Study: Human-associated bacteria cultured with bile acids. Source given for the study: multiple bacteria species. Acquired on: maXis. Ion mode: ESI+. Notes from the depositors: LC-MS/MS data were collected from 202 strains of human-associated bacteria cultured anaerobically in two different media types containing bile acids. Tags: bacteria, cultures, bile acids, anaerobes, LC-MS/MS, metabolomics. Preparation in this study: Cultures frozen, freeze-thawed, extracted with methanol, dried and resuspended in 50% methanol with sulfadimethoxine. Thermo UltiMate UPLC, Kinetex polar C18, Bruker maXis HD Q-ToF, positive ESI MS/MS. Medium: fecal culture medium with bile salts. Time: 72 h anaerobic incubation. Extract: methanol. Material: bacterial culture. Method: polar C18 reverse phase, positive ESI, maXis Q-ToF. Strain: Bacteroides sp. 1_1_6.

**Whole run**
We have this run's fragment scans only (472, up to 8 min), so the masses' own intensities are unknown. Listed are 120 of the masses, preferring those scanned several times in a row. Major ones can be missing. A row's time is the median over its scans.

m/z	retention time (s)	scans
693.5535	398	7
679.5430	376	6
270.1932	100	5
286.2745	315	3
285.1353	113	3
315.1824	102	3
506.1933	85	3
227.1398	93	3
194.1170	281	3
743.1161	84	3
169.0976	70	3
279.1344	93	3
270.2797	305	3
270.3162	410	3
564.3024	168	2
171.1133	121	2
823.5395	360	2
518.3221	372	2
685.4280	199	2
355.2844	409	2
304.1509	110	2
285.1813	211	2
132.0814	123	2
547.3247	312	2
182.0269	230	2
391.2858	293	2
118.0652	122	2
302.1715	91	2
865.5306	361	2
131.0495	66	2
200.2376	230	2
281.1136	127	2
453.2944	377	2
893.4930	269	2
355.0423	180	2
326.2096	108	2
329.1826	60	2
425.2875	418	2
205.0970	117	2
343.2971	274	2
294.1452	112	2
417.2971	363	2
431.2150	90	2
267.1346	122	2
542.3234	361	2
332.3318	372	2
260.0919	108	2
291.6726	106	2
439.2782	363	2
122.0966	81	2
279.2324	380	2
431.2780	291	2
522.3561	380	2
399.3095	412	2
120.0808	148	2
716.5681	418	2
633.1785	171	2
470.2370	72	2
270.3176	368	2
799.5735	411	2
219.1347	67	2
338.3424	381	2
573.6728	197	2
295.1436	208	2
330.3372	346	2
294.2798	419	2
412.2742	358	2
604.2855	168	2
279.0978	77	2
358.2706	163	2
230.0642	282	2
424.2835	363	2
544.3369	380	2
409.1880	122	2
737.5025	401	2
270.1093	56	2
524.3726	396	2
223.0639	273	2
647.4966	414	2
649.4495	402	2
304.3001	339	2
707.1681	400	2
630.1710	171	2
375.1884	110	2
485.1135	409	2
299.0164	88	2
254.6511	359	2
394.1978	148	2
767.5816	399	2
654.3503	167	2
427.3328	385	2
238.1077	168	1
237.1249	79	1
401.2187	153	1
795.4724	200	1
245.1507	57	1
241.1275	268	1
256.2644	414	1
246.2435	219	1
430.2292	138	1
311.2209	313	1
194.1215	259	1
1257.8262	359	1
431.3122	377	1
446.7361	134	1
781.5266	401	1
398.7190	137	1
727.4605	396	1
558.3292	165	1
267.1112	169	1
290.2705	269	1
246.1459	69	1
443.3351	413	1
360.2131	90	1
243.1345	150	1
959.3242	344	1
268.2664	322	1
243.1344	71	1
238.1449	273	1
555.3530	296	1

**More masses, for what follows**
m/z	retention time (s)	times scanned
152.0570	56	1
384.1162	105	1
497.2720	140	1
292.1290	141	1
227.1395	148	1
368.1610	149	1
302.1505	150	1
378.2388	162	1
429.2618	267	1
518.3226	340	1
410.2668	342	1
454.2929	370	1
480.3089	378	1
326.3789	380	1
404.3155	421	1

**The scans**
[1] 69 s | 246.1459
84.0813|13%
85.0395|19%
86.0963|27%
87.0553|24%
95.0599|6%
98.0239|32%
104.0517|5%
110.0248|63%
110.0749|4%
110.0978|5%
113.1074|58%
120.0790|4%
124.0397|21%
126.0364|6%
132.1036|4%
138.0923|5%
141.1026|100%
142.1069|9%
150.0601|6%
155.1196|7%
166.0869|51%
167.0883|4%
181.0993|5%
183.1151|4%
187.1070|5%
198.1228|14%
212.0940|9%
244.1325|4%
Tentatively Asn-Leu, CC(C)CC(NC(=O)C(N)CC(N)=O)C(=O)O or a related isomer (C10H19N3O4, [M+H]+). Estimated probability 0.63. Likely class: Carboxylic acids and derivatives.
Annotated peaks:
  198.1228: C9H16N3O2+
  187.1070: C8H15N2O3+
  166.0869: C9H12NO2+
  141.1026: C7H13N2O+
  138.0923: C8H12NO+
  124.0397: C6H6NO2+
  113.1074: C6H13N2+
  98.0239: C4H4NO2+
  95.0599: C5H7N2+
  87.0553: C3H7N2O+
  86.0963: C5H12N+
  85.0395: C3H5N2O+
  84.0813: C5H10N+

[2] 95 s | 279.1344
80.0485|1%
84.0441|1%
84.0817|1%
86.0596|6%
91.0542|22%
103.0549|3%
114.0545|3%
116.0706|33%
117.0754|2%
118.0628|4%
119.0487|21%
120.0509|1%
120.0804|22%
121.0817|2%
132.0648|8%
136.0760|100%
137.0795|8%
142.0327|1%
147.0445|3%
C14H18N2O4, [M+H]+: tyrosyl-proline or an isomer (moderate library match). NC(Cc1ccc(O)cc1)C(=O)N1CCCC1C(=O)O. Belongs to Carboxylic acids and derivatives.
Annotated peaks:
  147.0445: C9H7O2+
  136.0760: C8H10NO+
  132.0648: C5H10NO3+
  120.0804: C8H10N+
  119.0487: C8H7O+
  116.0706: C5H10NO2+
  114.0545: C5H8NO2+
  91.0542: C7H7+
  84.0817: C5H10N+

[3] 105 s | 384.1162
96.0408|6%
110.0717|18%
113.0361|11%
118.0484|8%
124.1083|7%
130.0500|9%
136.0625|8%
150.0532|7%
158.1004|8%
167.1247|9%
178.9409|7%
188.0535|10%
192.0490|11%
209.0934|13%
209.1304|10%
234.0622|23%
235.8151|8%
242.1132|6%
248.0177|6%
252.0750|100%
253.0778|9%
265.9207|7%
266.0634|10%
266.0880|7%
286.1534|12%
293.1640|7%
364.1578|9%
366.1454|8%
Tentatively S-N6-succinyladenosine, O=C(O)CC(Nc1ncnc2c1ncn2C1OC(CO)C(O)C1O)C(=O)O (C14H17N5O8, [M+H]+). Estimated probability 0.60.
Annotated peaks:
  266.0634: C7H12N3O8+
  252.0750: C11H12N2O5+•
  242.1132: C10H16N3O4+
  234.0622: C9H8N5O3+
  136.0625: C5H6N5+
  130.0500: C5H8NO3+
  110.0717: C5H8N3+
Chance of each structure for C14H17N5O8 [M+H]+:
  S-N6-succinyladenosine, O=C(O)CC(Nc1ncnc2c1ncn2C1OC(CO)C(O)C1O)C(=O)O, p=0.60
  Nc1nc2c(c(=O)[nH]1)n(CC=CC(=O)O)c(=O)n2C1OC(CO)C(O)C1O, p=0.03
  not listed, p=0.37

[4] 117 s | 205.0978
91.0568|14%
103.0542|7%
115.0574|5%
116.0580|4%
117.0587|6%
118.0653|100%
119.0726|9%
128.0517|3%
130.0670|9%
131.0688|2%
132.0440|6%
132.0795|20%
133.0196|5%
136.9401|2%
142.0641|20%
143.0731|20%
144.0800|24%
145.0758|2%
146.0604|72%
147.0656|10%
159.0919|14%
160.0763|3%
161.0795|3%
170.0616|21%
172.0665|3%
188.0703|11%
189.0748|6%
[M+H]+ of Tryptophan (C11H12N2O2); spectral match. NC(Cc1c[nH]c2ccccc12)C(=O)O. Class: Organoheterocyclic compounds > Indoles and derivatives.
Annotated peaks:
  188.0703: C11H10NO2+
  159.0919: C10H11N2+ tryptophan immonium
  146.0604: C9H8NO+
  144.0800: C10H10N+
  143.0731: C10H9N+•
  142.0641: C10H8N+
  118.0653: C8H8N+ (*c1c[nH]c2ccccc12)

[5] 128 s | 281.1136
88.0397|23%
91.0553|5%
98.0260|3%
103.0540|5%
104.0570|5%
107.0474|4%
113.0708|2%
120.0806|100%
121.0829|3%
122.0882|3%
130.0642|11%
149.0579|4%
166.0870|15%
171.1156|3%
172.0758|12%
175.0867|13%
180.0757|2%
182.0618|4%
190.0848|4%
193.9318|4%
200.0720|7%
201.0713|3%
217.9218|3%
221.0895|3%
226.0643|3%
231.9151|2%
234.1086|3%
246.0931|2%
Asp-Phe, NC(CC(=O)O)C(=O)NC(Cc1ccccc1)C(=O)O or a close isomer (C13H16N2O5, [M+H]+). Estimated probability 0.95. Likely class: Carboxylic acids and derivatives.
Annotated peaks:
  175.0867: C10H11N2O+
  172.0758: C11H10NO+
  166.0870: C9H12NO2+
  130.0642: C9H8N+
  120.0806: C8H10N+
  103.0540: C8H7+
  88.0397: C3H6NO2+

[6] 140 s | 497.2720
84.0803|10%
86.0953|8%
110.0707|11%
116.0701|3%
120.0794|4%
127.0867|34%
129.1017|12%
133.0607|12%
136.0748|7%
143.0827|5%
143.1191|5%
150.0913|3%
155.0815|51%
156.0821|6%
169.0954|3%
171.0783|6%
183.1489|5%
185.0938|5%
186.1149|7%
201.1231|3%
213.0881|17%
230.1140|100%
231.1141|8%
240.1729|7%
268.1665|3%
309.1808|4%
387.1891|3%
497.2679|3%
Tentatively CCC(C)C(NC(=O)C1CCCN1C(=O)CN)C(=O)N1CCCC1C(=O)NC(CC(N)=O)C(=O)O or a related isomer (C22H36N6O7, [M+H]+). Estimated probability 0.51. Likely class: Polypeptides.
Annotated peaks:
  497.2679: C22H37N6O7+ (precursor)
  309.1808: C16H25N2O4+
  231.1141: C13H15N2O2+
  230.1140: C9H16N3O4+
  183.1489: C10H19N2O+
  155.0815: C7H11N2O2+
  136.0748: C8H10NO+
  133.0607: C4H9N2O3+
  129.1017: C6H13N2O+
  127.0867: C6H11N2O+
  110.0707: C5H8N3+
  84.0803: C5H10N+
Chance of each structure for C22H36N6O7 [M+H]+:
  CCC(C)C(NC(=O)C1CCCN1C(=O)CN)C(=O)N1CCCC1C(=O)NC(CC(N)=O)C(=O)O, p=0.22
  CC(C)CC(NC(=O)C1CCCN1C(=O)CN)C(=O)N1CCCC1C(=O)NC(CC(N)=O)C(=O)O (in silico), p=0.06
  not listed, p=0.72

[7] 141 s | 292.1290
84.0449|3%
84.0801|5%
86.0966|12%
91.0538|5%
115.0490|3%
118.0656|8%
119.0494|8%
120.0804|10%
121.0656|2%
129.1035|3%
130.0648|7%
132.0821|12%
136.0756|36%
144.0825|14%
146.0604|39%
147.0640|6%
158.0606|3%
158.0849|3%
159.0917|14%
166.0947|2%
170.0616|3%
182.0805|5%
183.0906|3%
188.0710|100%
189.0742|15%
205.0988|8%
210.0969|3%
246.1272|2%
Likely NC(CO)C(=O)NC(Cc1c[nH]c2ccccc12)C(=O)O or a close isomer (C14H17N3O4, [M+H]+). Estimated probability 0.72. Likely class: Carboxylic acids and derivatives.
Annotated peaks:
  188.0710: C11H10NO2+
  182.0805: C9H12NO3+
  159.0917: C10H11N2+
  146.0604: C9H8NO+
  136.0756: C8H10NO+
  130.0648: C9H8N+
  120.0804: C8H10N+
  119.0494: C8H7O+
  118.0656: C8H8N+
  91.0538: C7H7+
  86.0966: C5H12N+
  84.0801: C5H10N+

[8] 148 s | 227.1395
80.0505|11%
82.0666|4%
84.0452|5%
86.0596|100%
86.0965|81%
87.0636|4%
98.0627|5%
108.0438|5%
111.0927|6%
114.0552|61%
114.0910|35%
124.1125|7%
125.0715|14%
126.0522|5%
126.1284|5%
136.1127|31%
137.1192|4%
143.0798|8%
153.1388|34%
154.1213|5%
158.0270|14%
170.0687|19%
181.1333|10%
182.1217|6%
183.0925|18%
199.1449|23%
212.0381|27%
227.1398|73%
C11H18N2O3, [M+H]+: cyclo(L-Leu-L-4-Hyp) or an isomer (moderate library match). CC(C)CC1NC(=O)C2CC(O)CN2C1=O. Class: Carboxylic acids and derivatives.
Annotated peaks:
  227.1398: C11H19N2O3+ (precursor)
  199.1449: C10H19N2O2+
  181.1333: C10H17N2O+
  170.0687: C7H10N2O3+•
  153.1388: C9H17N2+
  136.1127: C9H14N+
  124.1125: C8H14N+
  114.0910: C6H12NO+
  114.0552: C5H8NO2+
  86.0965: C5H12N+
  86.0596: C4H8NO+

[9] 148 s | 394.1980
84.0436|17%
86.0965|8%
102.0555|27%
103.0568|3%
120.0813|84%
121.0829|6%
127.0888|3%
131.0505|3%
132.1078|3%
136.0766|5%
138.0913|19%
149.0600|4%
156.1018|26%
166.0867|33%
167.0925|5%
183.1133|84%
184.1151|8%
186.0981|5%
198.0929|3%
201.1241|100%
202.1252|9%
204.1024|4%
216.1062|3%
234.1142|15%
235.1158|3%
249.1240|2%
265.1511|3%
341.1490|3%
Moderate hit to Glu-Val-Phe, CC(C)C(NC(=O)C(N)CCC(=O)O)C(=O)NC(Cc1ccccc1)C(=O)O; C19H27N3O6 as [M+H]+. The formula is firmer than the structure. Belongs to Polypeptides.
Annotated peaks:
  201.1241: C9H17N2O3+
  183.1133: C9H15N2O2+
  166.0867: C9H12NO2+
  156.1018: C8H14NO2+
  149.0600: C9H9O2+
  138.0913: C8H12NO+
  120.0813: C8H10N+
  102.0555: C4H8NO2+
  84.0436: C4H6NO+

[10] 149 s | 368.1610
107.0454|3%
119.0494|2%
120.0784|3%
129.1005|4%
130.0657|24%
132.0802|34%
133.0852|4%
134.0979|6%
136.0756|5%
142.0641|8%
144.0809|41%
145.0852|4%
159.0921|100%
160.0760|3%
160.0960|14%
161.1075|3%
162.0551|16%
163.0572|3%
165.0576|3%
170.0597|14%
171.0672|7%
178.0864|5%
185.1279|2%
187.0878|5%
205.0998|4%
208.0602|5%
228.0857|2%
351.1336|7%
Tentatively Tryptophyltyrosine, NC(Cc1c[nH]c2ccccc12)C(=O)NC(Cc1ccc(O)cc1)C(=O)O or a related isomer (C20H21N3O4, [M+H]+). Estimated probability 0.69.
Annotated peaks:
  351.1336: C20H19N2O4+
  208.0602: C10H10NO4+
  178.0864: C10H12NO2+
  170.0597: C11H8NO+
  162.0551: C9H8NO2+
  159.0921: C10H11N2+
  144.0809: C10H10N+
  142.0641: C10H8N+
  136.0756: C8H10NO+
  132.0802: C9H10N+
  130.0657: C9H8N+

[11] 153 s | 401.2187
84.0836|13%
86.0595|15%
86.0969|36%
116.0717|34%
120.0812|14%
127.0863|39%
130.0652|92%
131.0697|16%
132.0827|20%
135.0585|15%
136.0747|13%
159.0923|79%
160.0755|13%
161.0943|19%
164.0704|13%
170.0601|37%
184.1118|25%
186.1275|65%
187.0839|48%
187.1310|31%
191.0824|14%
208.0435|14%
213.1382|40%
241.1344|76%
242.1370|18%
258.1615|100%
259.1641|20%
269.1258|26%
Likely CC(C)C(NC(=O)C(N)Cc1c[nH]c2ccccc12)C(=O)N1CCCC1C(=O)O or a close isomer (C21H28N4O4, [M+H]+). Estimated probability 0.71. Likely class: Carboxylic acids and derivatives.
Annotated peaks:
  269.1258: C11H17N4O4+
  241.1344: C15H17N2O+
  213.1382: C14H17N2+
  191.0824: C10H11N2O2+
  186.1275: C13H16N+
  184.1118: C13H14N+
  170.0601: C11H8NO+
  164.0704: C9H10NO2+
  160.0755: C10H10NO+
  159.0923: C10H11N2+
  130.0652: C9H8N+
  127.0863: C6H11N2O+
  120.0812: C8H10N+
  86.0969: C5H12N+
  86.0595: C4H8NO+

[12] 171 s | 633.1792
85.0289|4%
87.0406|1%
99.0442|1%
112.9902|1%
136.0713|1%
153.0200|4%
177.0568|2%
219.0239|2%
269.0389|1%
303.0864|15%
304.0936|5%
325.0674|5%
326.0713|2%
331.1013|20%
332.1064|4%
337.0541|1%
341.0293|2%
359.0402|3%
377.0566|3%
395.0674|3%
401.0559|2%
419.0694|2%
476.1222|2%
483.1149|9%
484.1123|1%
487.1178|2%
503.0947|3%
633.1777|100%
Likely Hesperidin, COc1ccc(C2CC(=O)c3c(O)cc(OC4OC(COC5OC(C)C(O)C(O)C5O)C(O)C(O)C4O)cc3O2)cc1O or a close isomer (C28H34O15, [M+Na]+). Estimated probability 0.87. Likely class: Flavonoids.
Annotated peaks:
  633.1777: C28H34NaO15+ (precursor)
  483.1149: C21H23O13+
  377.0566: C10H17O15+
  359.0402: C17H11O9+
  341.0293: C17H9O8+
  325.0674: C16H14NaO6+
  304.0936: C16H16O6+•
  303.0864: C16H15O6+
  99.0442: C5H7O2+
  85.0289: C4H5O2+
Chance of each structure for C28H34O15 [M+Na]+:
  Hesperidin, COc1ccc(C2CC(=O)c3c(O)cc(OC4OC(COC5OC(C)C(O)C(O)C5O)C(O)C(O)C4O)cc3O2)cc1O, p=0.30
  Neohesperidin, COc1ccc(C2CC(=O)c3c(O)cc(OC4OC(CO)C(O)C(O)C4OC4OC(C)C(O)C(O)C4O)cc3O2)cc1O, p=0.10
  COc1cc(C2CC(=O)c3c(O)cc(OC4OC(CO)C(O)C(O)C4OC4OC(C)C(O)C(O)C4O)cc3O2)ccc1O, p=0.04
  not listed, p=0.56

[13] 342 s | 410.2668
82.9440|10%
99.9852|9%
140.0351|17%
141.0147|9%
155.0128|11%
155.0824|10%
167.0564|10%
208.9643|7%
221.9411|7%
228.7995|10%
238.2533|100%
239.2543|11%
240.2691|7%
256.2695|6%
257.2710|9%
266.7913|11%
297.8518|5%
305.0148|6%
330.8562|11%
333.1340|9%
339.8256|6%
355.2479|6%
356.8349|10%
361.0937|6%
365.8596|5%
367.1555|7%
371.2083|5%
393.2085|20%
Probably LPE O-14:1, C19H40NO6P, as [M+H]+. Estimated probability 0.74.
Annotated peaks:
  240.2691: C16H34N+
  238.2533: C16H32N+
  155.0824: C5H16O3P+
  140.0351: C6H6NO3+

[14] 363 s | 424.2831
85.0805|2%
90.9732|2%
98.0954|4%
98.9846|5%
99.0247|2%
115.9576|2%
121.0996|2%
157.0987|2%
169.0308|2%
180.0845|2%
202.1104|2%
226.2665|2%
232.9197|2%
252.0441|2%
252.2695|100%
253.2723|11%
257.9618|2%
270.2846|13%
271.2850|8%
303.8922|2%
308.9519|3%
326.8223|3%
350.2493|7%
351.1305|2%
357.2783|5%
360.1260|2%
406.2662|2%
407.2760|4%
Tentatively the lipid LPE O-15:1 (C20H42NO6P, [M+H]+). This scan alone may not settle the call. Estimated probability 0.68.
Annotated peaks:
  252.2695: C17H34N+
  98.9846: H4O4P+

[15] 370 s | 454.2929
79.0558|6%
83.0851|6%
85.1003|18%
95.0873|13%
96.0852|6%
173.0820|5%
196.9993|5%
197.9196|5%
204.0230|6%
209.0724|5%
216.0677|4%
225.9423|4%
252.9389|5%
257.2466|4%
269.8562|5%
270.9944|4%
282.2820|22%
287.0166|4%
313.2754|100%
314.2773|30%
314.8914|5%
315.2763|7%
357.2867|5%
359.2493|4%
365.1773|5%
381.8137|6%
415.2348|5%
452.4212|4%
Fragments are those of a lysophosphatidylethanolamine. Mass fits LPE 16:0, C21H44NO7P, as [M+H]+.
Annotated peaks:
  313.2754: C19H37O3+
  257.2466: C16H33O2+
  85.1003: C6H13+
  83.0851: C6H11+

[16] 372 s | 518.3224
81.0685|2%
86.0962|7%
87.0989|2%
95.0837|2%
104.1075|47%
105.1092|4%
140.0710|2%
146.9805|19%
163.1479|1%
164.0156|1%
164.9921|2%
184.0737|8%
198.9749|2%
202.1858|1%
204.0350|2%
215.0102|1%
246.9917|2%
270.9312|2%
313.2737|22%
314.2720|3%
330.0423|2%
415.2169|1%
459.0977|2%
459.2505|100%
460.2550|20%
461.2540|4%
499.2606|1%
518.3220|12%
Tentative: LPC 16:0 (C24H50NO7P, [M+Na]+). Branching and the place of the chain on the backbone are not determined.
Annotated peaks:
  518.3220: C24H50NNaO7P+ (precursor)
  459.2505: C21H41NaO7P+
  313.2737: C19H37O3+
  104.1075: C5H14NO+
  86.0962: C5H12N+

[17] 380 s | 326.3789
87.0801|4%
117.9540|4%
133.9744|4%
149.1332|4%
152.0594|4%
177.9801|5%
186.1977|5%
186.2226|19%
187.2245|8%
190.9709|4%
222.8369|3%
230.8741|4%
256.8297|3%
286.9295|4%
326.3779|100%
Tentatively Didecyl-dimethylammonium, CCCCCCCCCC[N+](C)(C)CCCCCCCCCC or a related isomer (C22H48N, [M]+).

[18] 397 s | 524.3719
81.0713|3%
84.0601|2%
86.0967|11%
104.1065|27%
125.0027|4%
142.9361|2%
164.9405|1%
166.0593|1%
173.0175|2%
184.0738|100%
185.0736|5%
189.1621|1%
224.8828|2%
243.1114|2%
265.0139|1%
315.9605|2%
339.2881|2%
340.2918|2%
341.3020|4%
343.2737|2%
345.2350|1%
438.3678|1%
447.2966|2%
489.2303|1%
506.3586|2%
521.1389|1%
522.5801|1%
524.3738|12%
lysophosphatidylcholine; LPC 18:0; C26H54NO7P; [M+H]+. Branching and the place of the chain on the backbone are not determined.
Annotated peaks:
  524.3738: C26H55NO7P+ (precursor)
  184.0738: C5H15NO4P+
  104.1065: C5H14NO+
  86.0967: C5H12N+

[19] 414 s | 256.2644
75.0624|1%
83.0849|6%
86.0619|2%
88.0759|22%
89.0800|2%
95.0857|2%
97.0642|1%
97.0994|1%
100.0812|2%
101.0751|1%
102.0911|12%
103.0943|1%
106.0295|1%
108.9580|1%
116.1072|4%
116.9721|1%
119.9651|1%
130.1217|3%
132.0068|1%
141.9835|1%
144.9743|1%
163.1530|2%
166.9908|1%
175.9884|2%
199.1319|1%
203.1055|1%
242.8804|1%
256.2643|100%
Likely Palmitamide, CCCCCCCCCCCCCCCC(N)=O or a close isomer (C16H33NO, [M+H]+). Estimated probability 0.72. Likely class: Fatty Acyls.
Annotated peaks:
  256.2643: C16H34NO+ (precursor)
  130.1217: C7H16NO+
  116.1072: C6H14NO+
  102.0911: C5H12NO+
  97.0642: C6H9O+
  95.0857: C7H11+
  88.0759: C4H10NO+
  83.0849: C6H11+

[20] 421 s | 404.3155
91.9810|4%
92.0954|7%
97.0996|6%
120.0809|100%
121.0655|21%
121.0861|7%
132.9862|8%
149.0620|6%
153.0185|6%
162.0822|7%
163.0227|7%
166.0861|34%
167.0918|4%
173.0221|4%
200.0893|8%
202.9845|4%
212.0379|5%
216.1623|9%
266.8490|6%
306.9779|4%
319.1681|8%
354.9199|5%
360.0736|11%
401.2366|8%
Likely Phe-C16:0, CCCCCCCCCCCCCCCC(=O)NC(Cc1ccccc1)C(=O)O or a close isomer (C25H41NO3, [M+H]+). Estimated probability 0.71. Likely class: Carboxylic acids and derivatives.
Annotated peaks:
  166.0861: C9H12NO2+
  121.0655: C8H9O+
  120.0809: C8H10N+
Chance of each structure for C25H41NO3 [M+H]+:
  Phe-C16:0, CCCCCCCCCCCCCCCC(=O)NC(Cc1ccccc1)C(=O)O, p=0.44
  PABA-C18:0, CCCCCCCCCCCCCCCCCC(=O)Nc1ccc(C(=O)O)cc1, p=0.05
  not listed, p=0.51

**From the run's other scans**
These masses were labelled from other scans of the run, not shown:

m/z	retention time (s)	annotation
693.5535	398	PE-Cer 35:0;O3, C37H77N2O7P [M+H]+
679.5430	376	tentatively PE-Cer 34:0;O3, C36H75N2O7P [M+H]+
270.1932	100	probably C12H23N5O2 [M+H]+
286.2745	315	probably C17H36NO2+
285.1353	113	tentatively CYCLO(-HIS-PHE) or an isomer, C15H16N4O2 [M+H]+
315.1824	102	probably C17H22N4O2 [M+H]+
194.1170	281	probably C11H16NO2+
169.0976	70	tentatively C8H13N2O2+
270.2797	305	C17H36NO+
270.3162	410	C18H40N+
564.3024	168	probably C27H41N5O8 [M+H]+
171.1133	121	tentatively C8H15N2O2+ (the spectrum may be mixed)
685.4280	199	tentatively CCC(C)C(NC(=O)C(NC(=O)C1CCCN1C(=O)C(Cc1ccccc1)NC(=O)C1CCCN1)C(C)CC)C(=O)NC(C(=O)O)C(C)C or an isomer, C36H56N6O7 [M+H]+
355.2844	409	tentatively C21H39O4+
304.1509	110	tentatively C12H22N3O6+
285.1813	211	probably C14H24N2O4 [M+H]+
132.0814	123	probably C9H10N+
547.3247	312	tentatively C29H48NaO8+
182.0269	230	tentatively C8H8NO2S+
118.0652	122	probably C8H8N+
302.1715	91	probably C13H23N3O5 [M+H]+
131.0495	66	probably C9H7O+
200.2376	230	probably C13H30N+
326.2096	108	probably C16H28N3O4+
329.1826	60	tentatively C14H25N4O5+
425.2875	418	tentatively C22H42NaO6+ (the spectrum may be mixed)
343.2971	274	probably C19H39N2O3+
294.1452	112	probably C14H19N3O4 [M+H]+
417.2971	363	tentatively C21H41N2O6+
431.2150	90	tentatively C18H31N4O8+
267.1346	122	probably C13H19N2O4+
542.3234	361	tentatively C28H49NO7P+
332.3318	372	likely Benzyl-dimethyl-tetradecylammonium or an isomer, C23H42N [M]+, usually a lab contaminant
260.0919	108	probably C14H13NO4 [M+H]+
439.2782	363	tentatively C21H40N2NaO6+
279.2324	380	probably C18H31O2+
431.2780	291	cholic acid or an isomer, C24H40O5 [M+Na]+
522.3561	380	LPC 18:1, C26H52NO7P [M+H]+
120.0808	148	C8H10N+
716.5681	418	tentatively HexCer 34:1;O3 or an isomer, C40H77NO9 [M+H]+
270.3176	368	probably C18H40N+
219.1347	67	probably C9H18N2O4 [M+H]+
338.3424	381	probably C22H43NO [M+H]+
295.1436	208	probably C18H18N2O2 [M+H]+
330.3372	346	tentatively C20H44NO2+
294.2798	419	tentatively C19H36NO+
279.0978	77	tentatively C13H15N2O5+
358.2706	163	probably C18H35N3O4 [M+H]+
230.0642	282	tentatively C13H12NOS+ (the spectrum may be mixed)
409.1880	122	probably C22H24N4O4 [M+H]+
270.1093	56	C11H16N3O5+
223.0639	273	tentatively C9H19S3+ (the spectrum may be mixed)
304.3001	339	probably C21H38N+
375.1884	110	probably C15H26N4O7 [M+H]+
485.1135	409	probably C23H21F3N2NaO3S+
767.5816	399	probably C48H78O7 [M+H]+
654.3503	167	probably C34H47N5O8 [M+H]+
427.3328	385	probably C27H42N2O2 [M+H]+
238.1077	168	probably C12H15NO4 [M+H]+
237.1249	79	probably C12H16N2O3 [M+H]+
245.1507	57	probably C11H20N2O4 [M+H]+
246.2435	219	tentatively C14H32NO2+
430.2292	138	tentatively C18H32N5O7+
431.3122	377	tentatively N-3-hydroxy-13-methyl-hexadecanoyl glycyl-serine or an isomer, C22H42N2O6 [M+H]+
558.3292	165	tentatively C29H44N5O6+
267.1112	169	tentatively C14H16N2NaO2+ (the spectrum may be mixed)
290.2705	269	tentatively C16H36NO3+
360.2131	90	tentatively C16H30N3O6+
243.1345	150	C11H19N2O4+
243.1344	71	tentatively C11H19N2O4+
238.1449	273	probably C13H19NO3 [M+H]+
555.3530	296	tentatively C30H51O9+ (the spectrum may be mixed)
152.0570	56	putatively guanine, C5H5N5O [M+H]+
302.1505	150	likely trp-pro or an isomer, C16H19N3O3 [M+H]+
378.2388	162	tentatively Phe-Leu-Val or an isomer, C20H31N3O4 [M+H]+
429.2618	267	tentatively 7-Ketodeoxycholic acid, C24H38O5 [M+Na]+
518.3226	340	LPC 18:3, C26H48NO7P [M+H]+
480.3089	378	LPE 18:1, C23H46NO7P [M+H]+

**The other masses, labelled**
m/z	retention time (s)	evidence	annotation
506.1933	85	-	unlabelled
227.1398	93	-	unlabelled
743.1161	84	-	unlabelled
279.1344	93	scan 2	tentatively tyrosyl-proline or an isomer, C14H18N2O4 [M+H]+
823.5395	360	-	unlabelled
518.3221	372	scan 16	tentatively LPC 16:0 or an isomer, C24H50NO7P [M+Na]+
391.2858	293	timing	probably [M+H-H2O]+ of the molecule that gives 431.2780 (cholic acid or an isomer)
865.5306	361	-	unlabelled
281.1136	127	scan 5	Asp-Phe or an isomer, C13H16N2O5 [M+H]+
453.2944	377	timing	probably [M+Na]+ of the molecule that gives 431.3122 (C22H42N2O6)
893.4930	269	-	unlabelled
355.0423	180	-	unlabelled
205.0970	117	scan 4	putatively Tryptophan, C11H12N2O2 [M+H]+
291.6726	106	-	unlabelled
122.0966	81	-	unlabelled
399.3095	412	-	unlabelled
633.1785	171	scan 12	likely Hesperidin or an isomer, C28H34O15 [M+Na]+
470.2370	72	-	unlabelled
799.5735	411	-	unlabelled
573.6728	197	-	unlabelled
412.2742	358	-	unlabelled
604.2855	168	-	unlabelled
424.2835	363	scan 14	tentatively LPE O-15:1, C20H42NO6P [M+H]+
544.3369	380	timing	probably [M+Na]+ of the molecule that gives 522.3561 (LPC 18:1)
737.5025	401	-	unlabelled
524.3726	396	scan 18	LPC 18:0, C26H54NO7P [M+H]+
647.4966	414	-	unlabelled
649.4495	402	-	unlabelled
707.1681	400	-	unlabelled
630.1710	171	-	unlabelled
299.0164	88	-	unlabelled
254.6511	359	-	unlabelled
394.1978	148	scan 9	tentatively Glu-Val-Phe or an isomer, C19H27N3O6 [M+H]+
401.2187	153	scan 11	likely CC(C)C(NC(=O)C(N)Cc1c[nH]c2ccccc12)C(=O)N1CCCC1C(=O)O or an isomer, C21H28N4O4 [M+H]+
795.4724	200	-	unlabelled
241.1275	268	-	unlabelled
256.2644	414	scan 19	likely Palmitamide or an isomer, C16H33NO [M+H]+, usually a lab contaminant
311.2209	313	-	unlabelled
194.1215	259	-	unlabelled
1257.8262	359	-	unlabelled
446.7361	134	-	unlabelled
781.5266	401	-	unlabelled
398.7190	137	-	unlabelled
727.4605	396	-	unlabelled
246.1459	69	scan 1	tentatively Asn-Leu or an isomer, C10H19N3O4 [M+H]+
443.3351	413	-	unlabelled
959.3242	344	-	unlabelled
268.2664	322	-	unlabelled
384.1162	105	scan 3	tentatively S-N6-succinyladenosine, C14H17N5O8 [M+H]+
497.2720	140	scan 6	tentatively CCC(C)C(NC(=O)C1CCCN1C(=O)CN)C(=O)N1CCCC1C(=O)NC(CC(N)=O)C(=O)O or an isomer, C22H36N6O7 [M+H]+
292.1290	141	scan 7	likely NC(CO)C(=O)NC(Cc1c[nH]c2ccccc12)C(=O)O or an isomer, C14H17N3O4 [M+H]+
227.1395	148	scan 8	tentatively cyclo(L-Leu-L-4-Hyp) or an isomer, C11H18N2O3 [M+H]+
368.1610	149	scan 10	tentatively Tryptophyltyrosine or an isomer, C20H21N3O4 [M+H]+
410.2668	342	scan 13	likely LPE O-14:1, C19H40NO6P [M+H]+
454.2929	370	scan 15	LPE 16:0, C21H44NO7P [M+H]+
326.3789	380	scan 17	tentatively Didecyl-dimethylammonium or an isomer, C22H48N [M]+, usually a lab contaminant
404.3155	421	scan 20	likely Phe-C16:0 or an isomer, C25H41NO3 [M+H]+

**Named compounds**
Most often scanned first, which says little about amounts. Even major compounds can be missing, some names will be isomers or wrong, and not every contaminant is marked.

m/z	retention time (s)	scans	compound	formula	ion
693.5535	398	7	PE-Cer 35:0;O3	C37H77N2O7P	[M+H]+
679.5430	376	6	tentatively PE-Cer 34:0;O3	C36H75N2O7P	[M+H]+
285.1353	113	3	tentatively CYCLO(-HIS-PHE) or an isomer	C15H16N4O2	[M+H]+
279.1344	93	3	tentatively tyrosyl-proline or an isomer	C14H18N2O4	[M+H]+
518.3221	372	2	tentatively LPC 16:0 or an isomer	C24H50NO7P	[M+Na]+
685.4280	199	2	tentatively CCC(C)C(NC(=O)C(NC(=O)C1CCCN1C(=O)C(Cc1ccccc1)NC(=O)C1CCCN1)C(C)CC)C(=O)NC(C(=O)O)C(C)C or an isomer	C36H56N6O7	[M+H]+
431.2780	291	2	cholic acid or an isomer	C24H40O5	[M+Na]+
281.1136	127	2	Asp-Phe or an isomer	C13H16N2O5	[M+H]+
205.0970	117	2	putatively Tryptophan	C11H12N2O2	[M+H]+
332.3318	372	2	likely Benzyl-dimethyl-tetradecylammonium or an isomer, usually a lab contaminant	C23H42N	[M]+
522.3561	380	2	LPC 18:1	C26H52NO7P	[M+H]+
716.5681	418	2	tentatively HexCer 34:1;O3 or an isomer	C40H77NO9	[M+H]+
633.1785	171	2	likely Hesperidin or an isomer	C28H34O15	[M+Na]+
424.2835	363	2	tentatively LPE O-15:1	C20H42NO6P	[M+H]+
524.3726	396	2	LPC 18:0	C26H54NO7P	[M+H]+
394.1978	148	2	tentatively Glu-Val-Phe or an isomer	C19H27N3O6	[M+H]+
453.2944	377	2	tentatively N-3-hydroxy-13-methyl-hexadecanoyl glycyl-serine or an isomer	C22H42N2O6	probably [M+Na]+
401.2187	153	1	likely CC(C)C(NC(=O)C(N)Cc1c[nH]c2ccccc12)C(=O)N1CCCC1C(=O)O or an isomer	C21H28N4O4	[M+H]+
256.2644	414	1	likely Palmitamide or an isomer, usually a lab contaminant	C16H33NO	[M+H]+
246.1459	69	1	tentatively Asn-Leu or an isomer	C10H19N3O4	[M+H]+
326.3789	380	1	tentatively Didecyl-dimethylammonium or an isomer, usually a lab contaminant	C22H48N	[M]+
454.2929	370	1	LPE 16:0	C21H44NO7P	[M+H]+
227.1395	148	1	tentatively cyclo(L-Leu-L-4-Hyp) or an isomer	C11H18N2O3	[M+H]+
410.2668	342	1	likely LPE O-14:1	C19H40NO6P	[M+H]+
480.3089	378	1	LPE 18:1	C23H46NO7P	[M+H]+
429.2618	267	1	tentatively 7-Ketodeoxycholic acid	C24H38O5	[M+Na]+
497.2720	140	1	tentatively CCC(C)C(NC(=O)C1CCCN1C(=O)CN)C(=O)N1CCCC1C(=O)NC(CC(N)=O)C(=O)O or an isomer	C22H36N6O7	[M+H]+
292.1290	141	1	likely NC(CO)C(=O)NC(Cc1c[nH]c2ccccc12)C(=O)O or an isomer	C14H17N3O4	[M+H]+
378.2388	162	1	tentatively Phe-Leu-Val or an isomer	C20H31N3O4	[M+H]+
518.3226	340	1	LPC 18:3	C26H48NO7P	[M+H]+
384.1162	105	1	tentatively S-N6-succinyladenosine	C14H17N5O8	[M+H]+
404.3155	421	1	likely Phe-C16:0 or an isomer	C25H41NO3	[M+H]+
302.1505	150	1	likely trp-pro or an isomer	C16H19N3O3	[M+H]+
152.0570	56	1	putatively guanine	C5H5N5O	[M+H]+
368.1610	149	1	tentatively Tryptophyltyrosine or an isomer	C20H21N3O4	[M+H]+